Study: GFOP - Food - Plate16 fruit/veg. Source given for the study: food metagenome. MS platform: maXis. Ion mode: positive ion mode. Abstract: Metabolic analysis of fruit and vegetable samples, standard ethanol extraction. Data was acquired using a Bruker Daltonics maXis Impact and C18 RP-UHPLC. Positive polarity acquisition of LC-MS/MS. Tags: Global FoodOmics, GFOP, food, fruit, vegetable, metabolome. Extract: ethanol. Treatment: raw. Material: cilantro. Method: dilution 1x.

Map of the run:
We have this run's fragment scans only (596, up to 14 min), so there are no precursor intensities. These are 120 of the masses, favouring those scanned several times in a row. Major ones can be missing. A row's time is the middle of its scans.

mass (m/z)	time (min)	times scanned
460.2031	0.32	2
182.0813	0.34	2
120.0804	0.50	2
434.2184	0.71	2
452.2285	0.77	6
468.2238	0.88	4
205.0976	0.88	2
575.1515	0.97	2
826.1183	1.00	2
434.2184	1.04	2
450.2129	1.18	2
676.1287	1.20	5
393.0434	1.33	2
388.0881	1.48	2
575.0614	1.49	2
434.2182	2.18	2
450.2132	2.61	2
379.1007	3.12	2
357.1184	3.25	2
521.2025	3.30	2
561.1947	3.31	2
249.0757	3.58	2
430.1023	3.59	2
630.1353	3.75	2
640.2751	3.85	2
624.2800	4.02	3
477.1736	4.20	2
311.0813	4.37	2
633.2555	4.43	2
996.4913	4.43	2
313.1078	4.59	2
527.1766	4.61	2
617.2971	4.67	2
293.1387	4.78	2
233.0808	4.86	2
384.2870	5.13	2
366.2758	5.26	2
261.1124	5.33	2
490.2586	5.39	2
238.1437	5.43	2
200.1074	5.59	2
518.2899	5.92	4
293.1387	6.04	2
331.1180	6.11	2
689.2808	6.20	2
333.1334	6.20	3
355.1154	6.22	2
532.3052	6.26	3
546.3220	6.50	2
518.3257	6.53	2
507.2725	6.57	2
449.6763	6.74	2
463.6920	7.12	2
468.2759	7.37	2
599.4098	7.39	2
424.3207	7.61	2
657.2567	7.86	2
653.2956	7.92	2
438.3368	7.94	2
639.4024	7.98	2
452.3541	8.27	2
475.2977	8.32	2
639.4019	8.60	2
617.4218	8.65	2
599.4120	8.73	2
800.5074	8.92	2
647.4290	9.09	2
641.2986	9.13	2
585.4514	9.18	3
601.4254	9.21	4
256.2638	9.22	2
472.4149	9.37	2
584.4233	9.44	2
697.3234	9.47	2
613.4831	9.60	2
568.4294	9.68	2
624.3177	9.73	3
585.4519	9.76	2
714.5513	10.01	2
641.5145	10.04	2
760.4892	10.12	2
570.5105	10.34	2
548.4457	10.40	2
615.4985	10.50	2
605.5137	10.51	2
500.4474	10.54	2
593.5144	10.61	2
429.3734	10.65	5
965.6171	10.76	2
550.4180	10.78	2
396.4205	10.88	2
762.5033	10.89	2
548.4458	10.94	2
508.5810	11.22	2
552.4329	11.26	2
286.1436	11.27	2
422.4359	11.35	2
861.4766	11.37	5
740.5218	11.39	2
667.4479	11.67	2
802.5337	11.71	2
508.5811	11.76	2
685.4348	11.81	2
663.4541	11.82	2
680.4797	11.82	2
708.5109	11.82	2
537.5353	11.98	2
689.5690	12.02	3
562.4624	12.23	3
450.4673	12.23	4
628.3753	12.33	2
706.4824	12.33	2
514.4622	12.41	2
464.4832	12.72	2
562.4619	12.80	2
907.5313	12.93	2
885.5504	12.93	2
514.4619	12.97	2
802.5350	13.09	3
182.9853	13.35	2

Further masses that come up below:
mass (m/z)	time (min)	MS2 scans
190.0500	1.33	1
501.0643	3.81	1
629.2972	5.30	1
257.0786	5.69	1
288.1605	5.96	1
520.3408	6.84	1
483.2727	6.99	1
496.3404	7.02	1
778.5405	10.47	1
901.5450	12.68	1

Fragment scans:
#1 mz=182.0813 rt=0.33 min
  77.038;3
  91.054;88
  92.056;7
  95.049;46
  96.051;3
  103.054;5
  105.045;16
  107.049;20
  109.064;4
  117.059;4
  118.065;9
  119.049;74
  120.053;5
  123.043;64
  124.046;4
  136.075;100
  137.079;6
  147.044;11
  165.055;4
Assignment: [M+H]+ of Tyrosine (C9H11NO3); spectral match. NC(Cc1ccc(O)cc1)C(=O)O. Compound class: Organic acids and derivatives > Carboxylic acids and derivatives.
Annotated peaks:
  77.038 C6H5+ phenyl
  91.054 C7H7+ benzyl/tropylium
  95.049 C6H7O+ from *c1ccc(O)cc1
  103.054 C8H7+ (loss of CH5NO3)
  107.049 C7H7O+ hydroxybenzyl
  109.064 C7H9O+ from *Cc1ccc(O)cc1
  118.065 C8H8N+ (loss of CH2O2 + H2O)
  119.049 C8H7O+ (loss of CH5NO2)
  123.043 C7H7O2+ (loss of C2H5NO)
  136.075 C8H10NO+ tyrosine immonium
  147.044 C9H7O2+ (loss of H2O + NH3)
  165.055 C9H9O3+ (loss of NH3)

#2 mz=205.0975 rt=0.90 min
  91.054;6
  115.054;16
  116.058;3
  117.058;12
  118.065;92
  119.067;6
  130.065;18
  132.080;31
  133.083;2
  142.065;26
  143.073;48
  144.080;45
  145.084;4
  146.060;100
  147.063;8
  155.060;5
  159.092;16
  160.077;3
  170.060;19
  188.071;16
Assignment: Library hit: Tryptophan; C11H12N2O2; [M+H]+; NC(Cc1c[nH]c2ccccc12)C(=O)O. Belongs to Organoheterocyclic compounds / Indoles and derivatives.
Annotated peaks:
  91.054 C7H7+
  115.054 C9H7+ (loss of C2H6N2O2)
  118.065 C8H8N+ from *c1c[nH]c2ccccc12
  130.065 C9H8N+ indolylmethyl (quinolinium)
  132.080 C9H10N+ from *Cc1c[nH]c2ccccc12
  142.065 C10H8N+ (loss of CH5NO2)
  143.073 C10H9N+•
  144.080 C10H10N+ (loss of CH3NO2)
  146.060 C9H8NO+ (loss of C2H5NO)
  159.092 C10H11N2+ tryptophan immonium
  170.060 C11H8NO+ (loss of H2O + NH3)
  188.071 C11H10NO2+ (loss of NH3)

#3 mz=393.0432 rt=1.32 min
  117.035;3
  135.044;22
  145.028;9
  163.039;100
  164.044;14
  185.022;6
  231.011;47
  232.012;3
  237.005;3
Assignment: Tentatively 2-O-Caffeoylhydroxycitric acid, O=C(O)CC(O)(C(=O)O)C(OC(=O)C=Cc1ccc(O)c(O)c1)C(=O)O (C15H14O11, [M+Na]+). Confidence 0.57.
Ranked candidates for C15H14O11 [M+Na]+:
  2-O-Caffeoylhydroxycitric acid, O=C(O)CC(O)(C(=O)O)C(OC(=O)C=Cc1ccc(O)c(O)c1)C(=O)O: 0.57
  none of these: 0.43
Annotated peaks:
  135.044 C8H7O2+
  145.028 C9H5O2+
  163.039 C9H7O3+
  231.011 C6H8NaO8+

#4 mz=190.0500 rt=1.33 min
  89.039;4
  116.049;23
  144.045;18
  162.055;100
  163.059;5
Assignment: [M+H]+ of C10H7NO3, probably Kynurenic acid, O=C(O)c1cc(=O)c2ccccc2[nH]1. Confidence 0.80. Likely class: Quinolines and derivatives.
Ranked candidates for C10H7NO3 [M+H]+:
  Kynurenic acid, O=C(O)c1cc(=O)c2ccccc2[nH]1: 0.80
  8-hydroxy-2-quinolinecarboxylic acid, O=C(O)c1ccc2cccc(O)c2n1: 0.05
  none of these: 0.15
Annotated peaks:
  89.039 C7H5+
  116.049 C8H6N+ (loss of C2H2O3)
  144.045 C9H6NO+ (loss of CH2O2)
  162.055 C9H8NO2+ (loss of CO)

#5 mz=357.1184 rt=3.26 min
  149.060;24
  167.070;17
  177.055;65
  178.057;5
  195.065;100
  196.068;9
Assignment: Neutral formula C16H20O9 ([M+H]+); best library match Gentiopicroside, SMILES C=CC1C2=CCOC(=O)C2=COC1OC1OC(CO)C(O)C(O)C1O. No standard was run, so an isomer is possible. (Organooxygen compounds).
Annotated peaks:
  149.060 C9H9O2+
  177.055 C10H9O3+
  195.065 C10H11O4+

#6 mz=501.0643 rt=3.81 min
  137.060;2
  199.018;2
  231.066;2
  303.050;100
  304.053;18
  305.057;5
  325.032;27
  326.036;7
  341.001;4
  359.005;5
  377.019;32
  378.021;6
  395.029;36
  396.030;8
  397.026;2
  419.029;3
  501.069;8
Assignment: Tentatively Quercetin-3-O-glucuronide, O=C(O)C1OC(Oc2c(-c3ccc(O)c(O)c3)oc3cc(O)cc(O)c3c2=O)C(O)C(O)C1O or a related isomer (C21H18O13, [M+Na]+). Confidence 0.62. Likely class: Flavonoids.
Ranked candidates for C21H18O13 [M+Na]+:
  Quercetin-3-O-glucuronide, O=C(O)C1OC(Oc2c(-c3ccc(O)c(O)c3)oc3cc(O)cc(O)c3c2=O)C(O)C(O)C1O: 0.30
  Hypolaetin 8-glucuronide, O=C(O)C1OC(Oc2c(O)cc(O)c3c(=O)cc(-c4ccc(O)c(O)c4)oc23)C(O)C(O)C1O: 0.07
  O=C(O)C1OC(Oc2cc3oc(-c4ccc(O)c(O)c4)cc(=O)c3c(O)c2O)C(O)C(O)C1O: 0.05
  none of these: 0.58
Annotated peaks:
  303.050 C15H11O7+

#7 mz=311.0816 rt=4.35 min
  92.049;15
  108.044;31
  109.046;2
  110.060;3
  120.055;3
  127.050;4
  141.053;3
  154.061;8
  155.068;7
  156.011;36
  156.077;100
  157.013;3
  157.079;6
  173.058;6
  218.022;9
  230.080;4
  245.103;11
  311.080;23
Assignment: [M+H]+ of C12H14N4O4S, probably Sulfadimethoxine, COc1cc(NS(=O)(=O)c2ccc(N)cc2)nc(OC)n1. Confidence 0.79. Likely class: Benzene and substituted derivatives.
Ranked candidates for C12H14N4O4S [M+H]+:
  Sulfadimethoxine, COc1cc(NS(=O)(=O)c2ccc(N)cc2)nc(OC)n1: 0.79
  sulphamoprine, COc1cc(OC)nc(NS(=O)(=O)c2ccc(N)cc2)n1: 0.09
  Sulfadoxine, COc1ncnc(NS(=O)(=O)c2ccc(N)cc2)c1OC: 0.05
  none of these: 0.07
Annotated peaks:
  92.049 C6H6N+ from *c1ccc(N)cc1
  108.044 C6H6NO+
  154.061 C6H8N3O2+ from *Nc1cc(OC)nc(OC)n1
  156.011 C6H6NO2S+ from *S(=O)(=O)c1ccc(N)cc1
  156.077 C6H10N3O2+ from *Nc1cc(OC)nc(OC)n1
  218.022 C6H8N3O4S+ from *S(=O)(=O)Nc1cc(OC)nc(OC)n1
  245.103 C12H13N4O2+ (loss of H2O2S)
  311.080 precursor

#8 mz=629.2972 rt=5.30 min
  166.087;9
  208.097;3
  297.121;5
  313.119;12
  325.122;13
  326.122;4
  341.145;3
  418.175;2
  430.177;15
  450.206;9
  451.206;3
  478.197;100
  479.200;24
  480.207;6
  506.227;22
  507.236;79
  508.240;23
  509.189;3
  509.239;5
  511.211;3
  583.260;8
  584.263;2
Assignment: Tentatively C=CC1=C(C)C(CC2=NC(=C3c4[nH]c(Cc5[nH]c(C=O)c(C)c5CC)c(C)c4C(=O)C3C(=O)OC)C(CCC(=O)O)C2C)NC1=O (C35H40N4O7, [M+H]+). Confidence 0.65. Likely class: Tetrapyrroles and derivatives.
Ranked candidates for C35H40N4O7 [M+H]+:
  C=CC1=C(C)C(CC2=NC(=C3c4[nH]c(Cc5[nH]c(C=O)c(C)c5CC)c(C)c4C(=O)C3C(=O)OC)C(CCC(=O)O)C2C)NC1=O: 0.65
  none of these: 0.35
Annotated peaks:
  166.087 C9H12NO2+
  313.119 C17H17N2O4+
  325.122 C23H17O2+
  450.206 C30H28NO3+
  480.207 C33H26N3O+
  506.227 C28H32N3O6+

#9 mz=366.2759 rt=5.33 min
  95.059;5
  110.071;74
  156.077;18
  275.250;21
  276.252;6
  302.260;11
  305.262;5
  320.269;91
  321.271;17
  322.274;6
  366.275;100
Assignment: Likely C14:0 N-Acyl Histidine, CCCCCCCCCCCCCC(=O)NC(Cc1cnc[nH]1)C(=O)O or a close isomer (C20H35N3O3, [M+H]+). Confidence 0.84. Likely class: Carboxylic acids and derivatives.
Ranked candidates for C20H35N3O3 [M+H]+:
  C14:0 N-Acyl Histidine, CCCCCCCCCCCCCC(=O)NC(Cc1cnc[nH]1)C(=O)O: 0.21
  none of these: 0.79
Annotated peaks:
  95.059 C5H7N2+
  110.071 C5H8N3+
  156.077 C6H10N3O2+
  320.269 C19H34N3O+ (loss of CH2O2)
  366.275 precursor

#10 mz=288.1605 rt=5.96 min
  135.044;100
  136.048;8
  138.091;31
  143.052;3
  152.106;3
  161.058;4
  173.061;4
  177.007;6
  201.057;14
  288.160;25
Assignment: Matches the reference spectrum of Piperanine. Formula C17H21NO3, ion [M+H]+, structure C1CCCCN1C(=O)C=CCCc1ccc2c(c1)OCO2. Class: Organoheterocyclic compounds / Benzodioxoles.
Annotated peaks:
  135.044 C8H7O2+ methylenedioxybenzyl or methoxybenzoyl
  138.091 C8H12NO+ from *C=CC(=O)N1CCCCC1
  152.106 C9H14NO+ from *CC=CC(=O)N1CCCCC1
  288.160 precursor

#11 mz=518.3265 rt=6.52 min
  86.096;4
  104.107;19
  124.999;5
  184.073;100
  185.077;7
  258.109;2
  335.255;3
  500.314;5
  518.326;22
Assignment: LPC 18:3, C26H48NO7P, [M+H]+; lysophosphatidylcholine by its class-specific fragments. The chain is known only by its carbons and double bonds.
Annotated peaks:
  104.107 C5H14NO+
  124.999 C2H6O4P+
  184.073 C5H15NO4P+
  500.314 C26H47NO6P+ (loss of H2O)
  518.326 precursor

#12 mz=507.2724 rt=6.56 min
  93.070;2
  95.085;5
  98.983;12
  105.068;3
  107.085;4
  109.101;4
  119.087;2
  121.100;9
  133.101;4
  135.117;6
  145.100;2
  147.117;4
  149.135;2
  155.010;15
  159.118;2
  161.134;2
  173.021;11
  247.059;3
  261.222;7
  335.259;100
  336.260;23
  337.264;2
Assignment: Probably LPG 18:3, C24H43O9P, as [M+H]+. Confidence 0.75.
Annotated peaks:
  95.085 C7H11+
  98.983 H4O4P+
  107.085 C8H11+
  121.100 C9H13+
  155.010 C3H8O5P+
  173.021 C3H10O6P+
  335.259 C21H35O3+

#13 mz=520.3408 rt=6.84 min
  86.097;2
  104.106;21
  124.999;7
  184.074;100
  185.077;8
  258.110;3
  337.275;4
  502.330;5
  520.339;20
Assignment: Lipid: LPC 18:2 (C26H50NO7P, [M+H]+).
Annotated peaks:
  104.106 C5H14NO+
  124.999 C2H6O4P+
  502.330 C26H49NO6P+ (loss of H2O)
  520.339 precursor

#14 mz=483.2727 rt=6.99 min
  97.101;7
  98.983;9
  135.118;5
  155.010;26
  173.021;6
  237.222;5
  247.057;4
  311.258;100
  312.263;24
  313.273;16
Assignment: Tentatively the lipid LPG 16:1 (C22H43O9P, [M+H]+). Confidence 0.57.
Annotated peaks:
  97.101 C7H13+
  98.983 H4O4P+
  155.010 C3H8O5P+
  173.021 C3H10O6P+
  311.258 C19H35O3+
  313.273 C19H37O3+

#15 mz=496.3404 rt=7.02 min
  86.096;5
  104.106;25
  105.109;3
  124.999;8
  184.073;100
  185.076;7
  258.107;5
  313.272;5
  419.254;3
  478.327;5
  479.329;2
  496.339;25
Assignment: LPC 16:0, C24H50NO7P, [M+H]+; lysophosphatidylcholine by its class-specific fragments.
Annotated peaks:
  86.096 C5H12N+
  104.106 C5H14NO+
  124.999 C2H6O4P+
  184.073 C5H15NO4P+
  313.272 C19H37O3+
  478.327 C24H49NO6P+ (loss of H2O)
  496.339 precursor

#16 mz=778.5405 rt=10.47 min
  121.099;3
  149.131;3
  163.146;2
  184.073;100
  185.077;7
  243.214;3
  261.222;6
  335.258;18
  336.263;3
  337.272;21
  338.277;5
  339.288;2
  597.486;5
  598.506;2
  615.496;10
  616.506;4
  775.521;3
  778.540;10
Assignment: Lipid: PC 36:6 (C44H76NO8P, [M+H]+).
Annotated peaks:
  184.073 C5H15NO4P+
  335.258 C21H35O3+
  337.272 C21H37O3+
  615.496 C39H67O5+
  778.540 precursor

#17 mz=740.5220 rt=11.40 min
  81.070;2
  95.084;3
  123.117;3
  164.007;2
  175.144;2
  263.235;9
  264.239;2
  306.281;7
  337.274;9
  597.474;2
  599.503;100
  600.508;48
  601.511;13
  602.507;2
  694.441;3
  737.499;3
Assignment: Lipid: PE 36:4 (C41H74NO8P, [M+H]+).
Annotated peaks:
  263.235 C18H31O+
  337.274 C21H37O3+
  599.503 C39H67O4+

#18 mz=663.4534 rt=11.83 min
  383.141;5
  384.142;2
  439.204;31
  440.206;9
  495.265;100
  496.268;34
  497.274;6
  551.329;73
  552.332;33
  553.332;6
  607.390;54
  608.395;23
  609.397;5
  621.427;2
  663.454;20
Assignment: [M+H]+ of Tris(2,4-di-tert-butylphenyl)phosphate (C42H63O4P); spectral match. CC(C)(C)c1ccc(OP(=O)(Oc2ccc(C(C)(C)C)cc2C(C)(C)C)Oc2ccc(C(C)(C)C)cc2C(C)(C)C)c(C(C)(C)C)c1. Belongs to Organic phosphoric acids and derivatives.
Annotated peaks:
  383.141 C22H24O4P+
  439.204 C26H32O4P+
  495.265 C30H40O4P+
  551.329 C34H48O4P+
  607.390 C38H56O4P+ (loss of C4H8)
  663.454 precursor

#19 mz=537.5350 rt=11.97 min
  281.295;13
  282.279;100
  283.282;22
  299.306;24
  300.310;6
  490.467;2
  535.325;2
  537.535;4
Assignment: Tentatively N-[2-(hexadecanoylamino)ethyl]hexadecanamide, CCCCCCCCCCCCCCCC(=O)NCCNC(=O)CCCCCCCCCCCCCCC or a related isomer (C34H68N2O2, [M+H]+). Confidence 0.68. Likely class: Fatty Acyls.
Annotated peaks:
  281.295 C18H37N2+
  282.279 C18H36NO+
  299.306 C18H39N2O+
  537.535 precursor

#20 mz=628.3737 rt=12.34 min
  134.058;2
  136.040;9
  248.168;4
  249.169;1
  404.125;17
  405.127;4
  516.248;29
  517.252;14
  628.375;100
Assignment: C38H49N3O5, seen as [M+H]+. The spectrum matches Bemotrizinol, Oc1cc(OCC(CC)CCCC)ccc1-c1nc(-c2ccc(OC)cc2)nc(-c2ccc(OCC(CC)CCCC)cc2O)n1 (MSI level 2). Belongs to Benzenoids > Phenol ethers.
Annotated peaks:
  136.040 C7H6NO2+
  516.248 C30H34N3O5+
  628.375 precursor

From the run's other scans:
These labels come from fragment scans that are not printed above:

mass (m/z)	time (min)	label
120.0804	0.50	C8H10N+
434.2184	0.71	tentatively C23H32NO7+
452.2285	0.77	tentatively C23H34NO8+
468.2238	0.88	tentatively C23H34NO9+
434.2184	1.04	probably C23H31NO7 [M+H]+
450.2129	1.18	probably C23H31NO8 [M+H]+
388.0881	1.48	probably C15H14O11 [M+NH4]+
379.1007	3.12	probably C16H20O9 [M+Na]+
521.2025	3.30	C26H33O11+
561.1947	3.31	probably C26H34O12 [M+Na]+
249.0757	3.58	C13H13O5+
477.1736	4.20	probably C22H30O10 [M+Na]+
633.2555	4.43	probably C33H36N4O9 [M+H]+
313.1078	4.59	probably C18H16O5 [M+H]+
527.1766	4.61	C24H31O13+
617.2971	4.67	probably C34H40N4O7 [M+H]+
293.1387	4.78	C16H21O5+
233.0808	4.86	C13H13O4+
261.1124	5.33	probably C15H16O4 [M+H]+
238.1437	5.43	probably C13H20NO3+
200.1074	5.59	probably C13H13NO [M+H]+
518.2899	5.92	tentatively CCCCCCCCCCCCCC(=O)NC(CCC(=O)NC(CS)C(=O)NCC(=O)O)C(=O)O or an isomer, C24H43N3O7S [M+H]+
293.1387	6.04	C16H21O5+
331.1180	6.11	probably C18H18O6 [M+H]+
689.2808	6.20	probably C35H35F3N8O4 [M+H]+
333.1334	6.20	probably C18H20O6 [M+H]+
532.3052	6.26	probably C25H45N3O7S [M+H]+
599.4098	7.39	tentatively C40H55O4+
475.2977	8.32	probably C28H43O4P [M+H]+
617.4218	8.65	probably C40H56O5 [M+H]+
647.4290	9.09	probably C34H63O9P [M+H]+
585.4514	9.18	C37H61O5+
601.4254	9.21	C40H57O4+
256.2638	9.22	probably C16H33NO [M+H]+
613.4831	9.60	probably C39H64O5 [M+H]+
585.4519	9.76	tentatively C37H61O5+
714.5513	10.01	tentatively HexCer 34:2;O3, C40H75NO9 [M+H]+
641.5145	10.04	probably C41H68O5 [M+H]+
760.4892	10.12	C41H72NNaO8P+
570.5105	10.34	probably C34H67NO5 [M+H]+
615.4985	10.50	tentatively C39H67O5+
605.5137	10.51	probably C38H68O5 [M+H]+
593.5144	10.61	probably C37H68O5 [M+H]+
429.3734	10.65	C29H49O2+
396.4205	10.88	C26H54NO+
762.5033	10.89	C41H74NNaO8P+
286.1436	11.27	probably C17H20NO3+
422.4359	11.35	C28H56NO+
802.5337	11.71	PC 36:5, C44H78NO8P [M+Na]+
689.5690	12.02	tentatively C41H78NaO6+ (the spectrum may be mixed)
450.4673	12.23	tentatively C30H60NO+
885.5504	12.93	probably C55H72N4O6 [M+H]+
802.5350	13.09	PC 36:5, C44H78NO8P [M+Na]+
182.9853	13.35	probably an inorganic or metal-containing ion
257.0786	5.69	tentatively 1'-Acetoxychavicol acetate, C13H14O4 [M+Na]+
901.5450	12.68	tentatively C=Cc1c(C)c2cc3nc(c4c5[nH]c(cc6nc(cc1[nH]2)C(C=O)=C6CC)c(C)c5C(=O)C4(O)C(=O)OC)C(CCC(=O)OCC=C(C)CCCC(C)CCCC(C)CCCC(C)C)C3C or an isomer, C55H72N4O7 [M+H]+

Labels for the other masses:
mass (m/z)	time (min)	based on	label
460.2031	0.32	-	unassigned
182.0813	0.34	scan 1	putatively Tyrosine, C9H11NO3 [M+H]+
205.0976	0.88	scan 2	putatively Tryptophan, C11H12N2O2 [M+H]+
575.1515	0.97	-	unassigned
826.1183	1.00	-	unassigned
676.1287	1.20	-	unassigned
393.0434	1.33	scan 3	tentatively 2-O-Caffeoylhydroxycitric acid, C15H14O11 [M+Na]+
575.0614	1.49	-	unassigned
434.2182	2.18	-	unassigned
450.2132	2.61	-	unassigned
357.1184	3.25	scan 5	putatively Gentiopicroside or an isomer, C16H20O9 [M+H]+
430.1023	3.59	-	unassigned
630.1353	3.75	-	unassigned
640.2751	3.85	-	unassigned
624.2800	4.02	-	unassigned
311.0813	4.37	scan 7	likely Sulfadimethoxine, C12H14N4O4S [M+H]+, often an added standard
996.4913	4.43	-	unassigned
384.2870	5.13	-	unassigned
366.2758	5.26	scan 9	likely C14:0 N-Acyl Histidine or an isomer, C20H35N3O3 [M+H]+
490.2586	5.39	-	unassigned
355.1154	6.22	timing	probably [M+Na]+ of the molecule that gives 333.1334 (C18H20O6)
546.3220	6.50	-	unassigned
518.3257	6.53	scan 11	LPC 18:3, C26H48NO7P [M+H]+
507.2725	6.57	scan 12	likely LPG 18:3, C24H43O9P [M+H]+
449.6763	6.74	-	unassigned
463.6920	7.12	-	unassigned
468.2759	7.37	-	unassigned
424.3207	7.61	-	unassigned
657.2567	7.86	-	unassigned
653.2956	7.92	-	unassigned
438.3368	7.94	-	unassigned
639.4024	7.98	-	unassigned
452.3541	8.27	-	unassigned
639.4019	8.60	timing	probably [M+Na]+ of the molecule that gives 617.4218 (C40H56O5)
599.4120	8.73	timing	probably [M+H-H2O]+ of the molecule that gives 617.4218 (C40H56O5)
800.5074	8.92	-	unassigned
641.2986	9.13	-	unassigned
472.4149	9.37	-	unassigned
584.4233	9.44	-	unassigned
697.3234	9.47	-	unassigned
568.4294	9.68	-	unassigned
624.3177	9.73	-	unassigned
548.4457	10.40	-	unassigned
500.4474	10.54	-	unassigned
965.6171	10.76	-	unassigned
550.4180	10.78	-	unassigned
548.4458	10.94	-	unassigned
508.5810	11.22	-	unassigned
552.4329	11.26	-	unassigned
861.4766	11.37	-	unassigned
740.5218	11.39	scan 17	PE 36:4, C41H74NO8P [M+H]+
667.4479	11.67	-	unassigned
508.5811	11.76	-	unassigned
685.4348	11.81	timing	probably [M+Na]+ of the molecule that gives 663.4541 (putatively Tris(2,4-di-tert-butylphenyl)phosphate), usually a lab contaminant
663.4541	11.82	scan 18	putatively Tris(2,4-di-tert-butylphenyl)phosphate, C42H63O4P [M+H]+, usually a lab contaminant
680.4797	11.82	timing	probably [M+NH4]+ of the molecule that gives 663.4541 (putatively Tris(2,4-di-tert-butylphenyl)phosphate), usually a lab contaminant
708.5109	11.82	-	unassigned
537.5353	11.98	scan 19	tentatively N-[2-(hexadecanoylamino)ethyl]hexadecanamide or an isomer, C34H68N2O2 [M+H]+, usually a lab contaminant
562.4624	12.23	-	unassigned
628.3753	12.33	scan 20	putatively Bemotrizinol, C38H49N3O5 [M+H]+, usually a lab contaminant
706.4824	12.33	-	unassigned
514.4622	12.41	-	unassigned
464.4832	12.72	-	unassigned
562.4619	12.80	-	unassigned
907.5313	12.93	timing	probably [M+Na]+ of the molecule that gives 885.5504 (C55H72N4O6)
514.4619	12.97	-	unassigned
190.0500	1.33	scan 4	likely Kynurenic acid, C10H7NO3 [M+H]+
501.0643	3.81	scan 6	tentatively Quercetin-3-O-glucuronide or an isomer, C21H18O13 [M+Na]+
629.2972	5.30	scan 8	tentatively C=CC1=C(C)C(CC2=NC(=C3c4[nH]c(Cc5[nH]c(C=O)c(C)c5CC)c(C)c4C(=O)C3C(=O)OC)C(CCC(=O)O)C2C)NC1=O, C35H40N4O7 [M+H]+
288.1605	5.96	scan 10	putatively Piperanine, C17H21NO3 [M+H]+
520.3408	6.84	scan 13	LPC 18:2, C26H50NO7P [M+H]+
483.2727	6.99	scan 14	tentatively LPG 16:1, C22H43O9P [M+H]+
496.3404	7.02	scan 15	LPC 16:0, C24H50NO7P [M+H]+
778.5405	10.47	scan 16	PC 36:6, C44H76NO8P [M+H]+

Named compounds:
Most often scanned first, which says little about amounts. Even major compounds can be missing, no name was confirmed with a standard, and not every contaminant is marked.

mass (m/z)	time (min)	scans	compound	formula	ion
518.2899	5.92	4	tentatively CCCCCCCCCCCCCC(=O)NC(CCC(=O)NC(CS)C(=O)NCC(=O)O)C(=O)O or an isomer	C24H43N3O7S	[M+H]+
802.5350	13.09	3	PC 36:5	C44H78NO8P	[M+Na]+
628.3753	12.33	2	putatively Bemotrizinol, usually a lab contaminant	C38H49N3O5	[M+H]+
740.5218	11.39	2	PE 36:4	C41H74NO8P	[M+H]+
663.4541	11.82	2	putatively Tris(2,4-di-tert-butylphenyl)phosphate, usually a lab contaminant	C42H63O4P	[M+H]+
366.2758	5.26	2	likely C14:0 N-Acyl Histidine or an isomer	C20H35N3O3	[M+H]+
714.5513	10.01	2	tentatively HexCer 34:2;O3	C40H75NO9	[M+H]+
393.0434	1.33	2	tentatively 2-O-Caffeoylhydroxycitric acid	C15H14O11	[M+Na]+
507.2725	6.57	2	likely LPG 18:3	C24H43O9P	[M+H]+
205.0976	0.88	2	putatively Tryptophan	C11H12N2O2	[M+H]+
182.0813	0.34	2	putatively Tyrosine	C9H11NO3	[M+H]+
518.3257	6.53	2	LPC 18:3	C26H48NO7P	[M+H]+
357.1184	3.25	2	putatively Gentiopicroside or an isomer	C16H20O9	[M+H]+
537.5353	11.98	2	tentatively N-[2-(hexadecanoylamino)ethyl]hexadecanamide or an isomer, usually a lab contaminant	C34H68N2O2	[M+H]+
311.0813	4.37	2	likely Sulfadimethoxine, often an added standard	C12H14N4O4S	[M+H]+
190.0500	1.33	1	likely Kynurenic acid	C10H7NO3	[M+H]+
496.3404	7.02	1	LPC 16:0	C24H50NO7P	[M+H]+
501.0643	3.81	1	tentatively Quercetin-3-O-glucuronide or an isomer	C21H18O13	[M+Na]+
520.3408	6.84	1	LPC 18:2	C26H50NO7P	[M+H]+
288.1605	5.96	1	putatively Piperanine	C17H21NO3	[M+H]+
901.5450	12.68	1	tentatively C=Cc1c(C)c2cc3nc(c4c5[nH]c(cc6nc(cc1[nH]2)C(C=O)=C6CC)c(C)c5C(=O)C4(O)C(=O)OC)C(CCC(=O)OCC=C(C)CCCC(C)CCCC(C)CCCC(C)C)C3C or an isomer	C55H72N4O7	[M+H]+
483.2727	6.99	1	tentatively LPG 16:1	C22H43O9P	[M+H]+
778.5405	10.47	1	PC 36:6	C44H76NO8P	[M+H]+
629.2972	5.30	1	tentatively C=CC1=C(C)C(CC2=NC(=C3c4[nH]c(Cc5[nH]c(C=O)c(C)c5CC)c(C)c4C(=O)C3C(=O)OC)C(CCC(=O)O)C2C)NC1=O	C35H40N4O7	[M+H]+
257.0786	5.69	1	tentatively 1'-Acetoxychavicol acetate	C13H14O4	[M+Na]+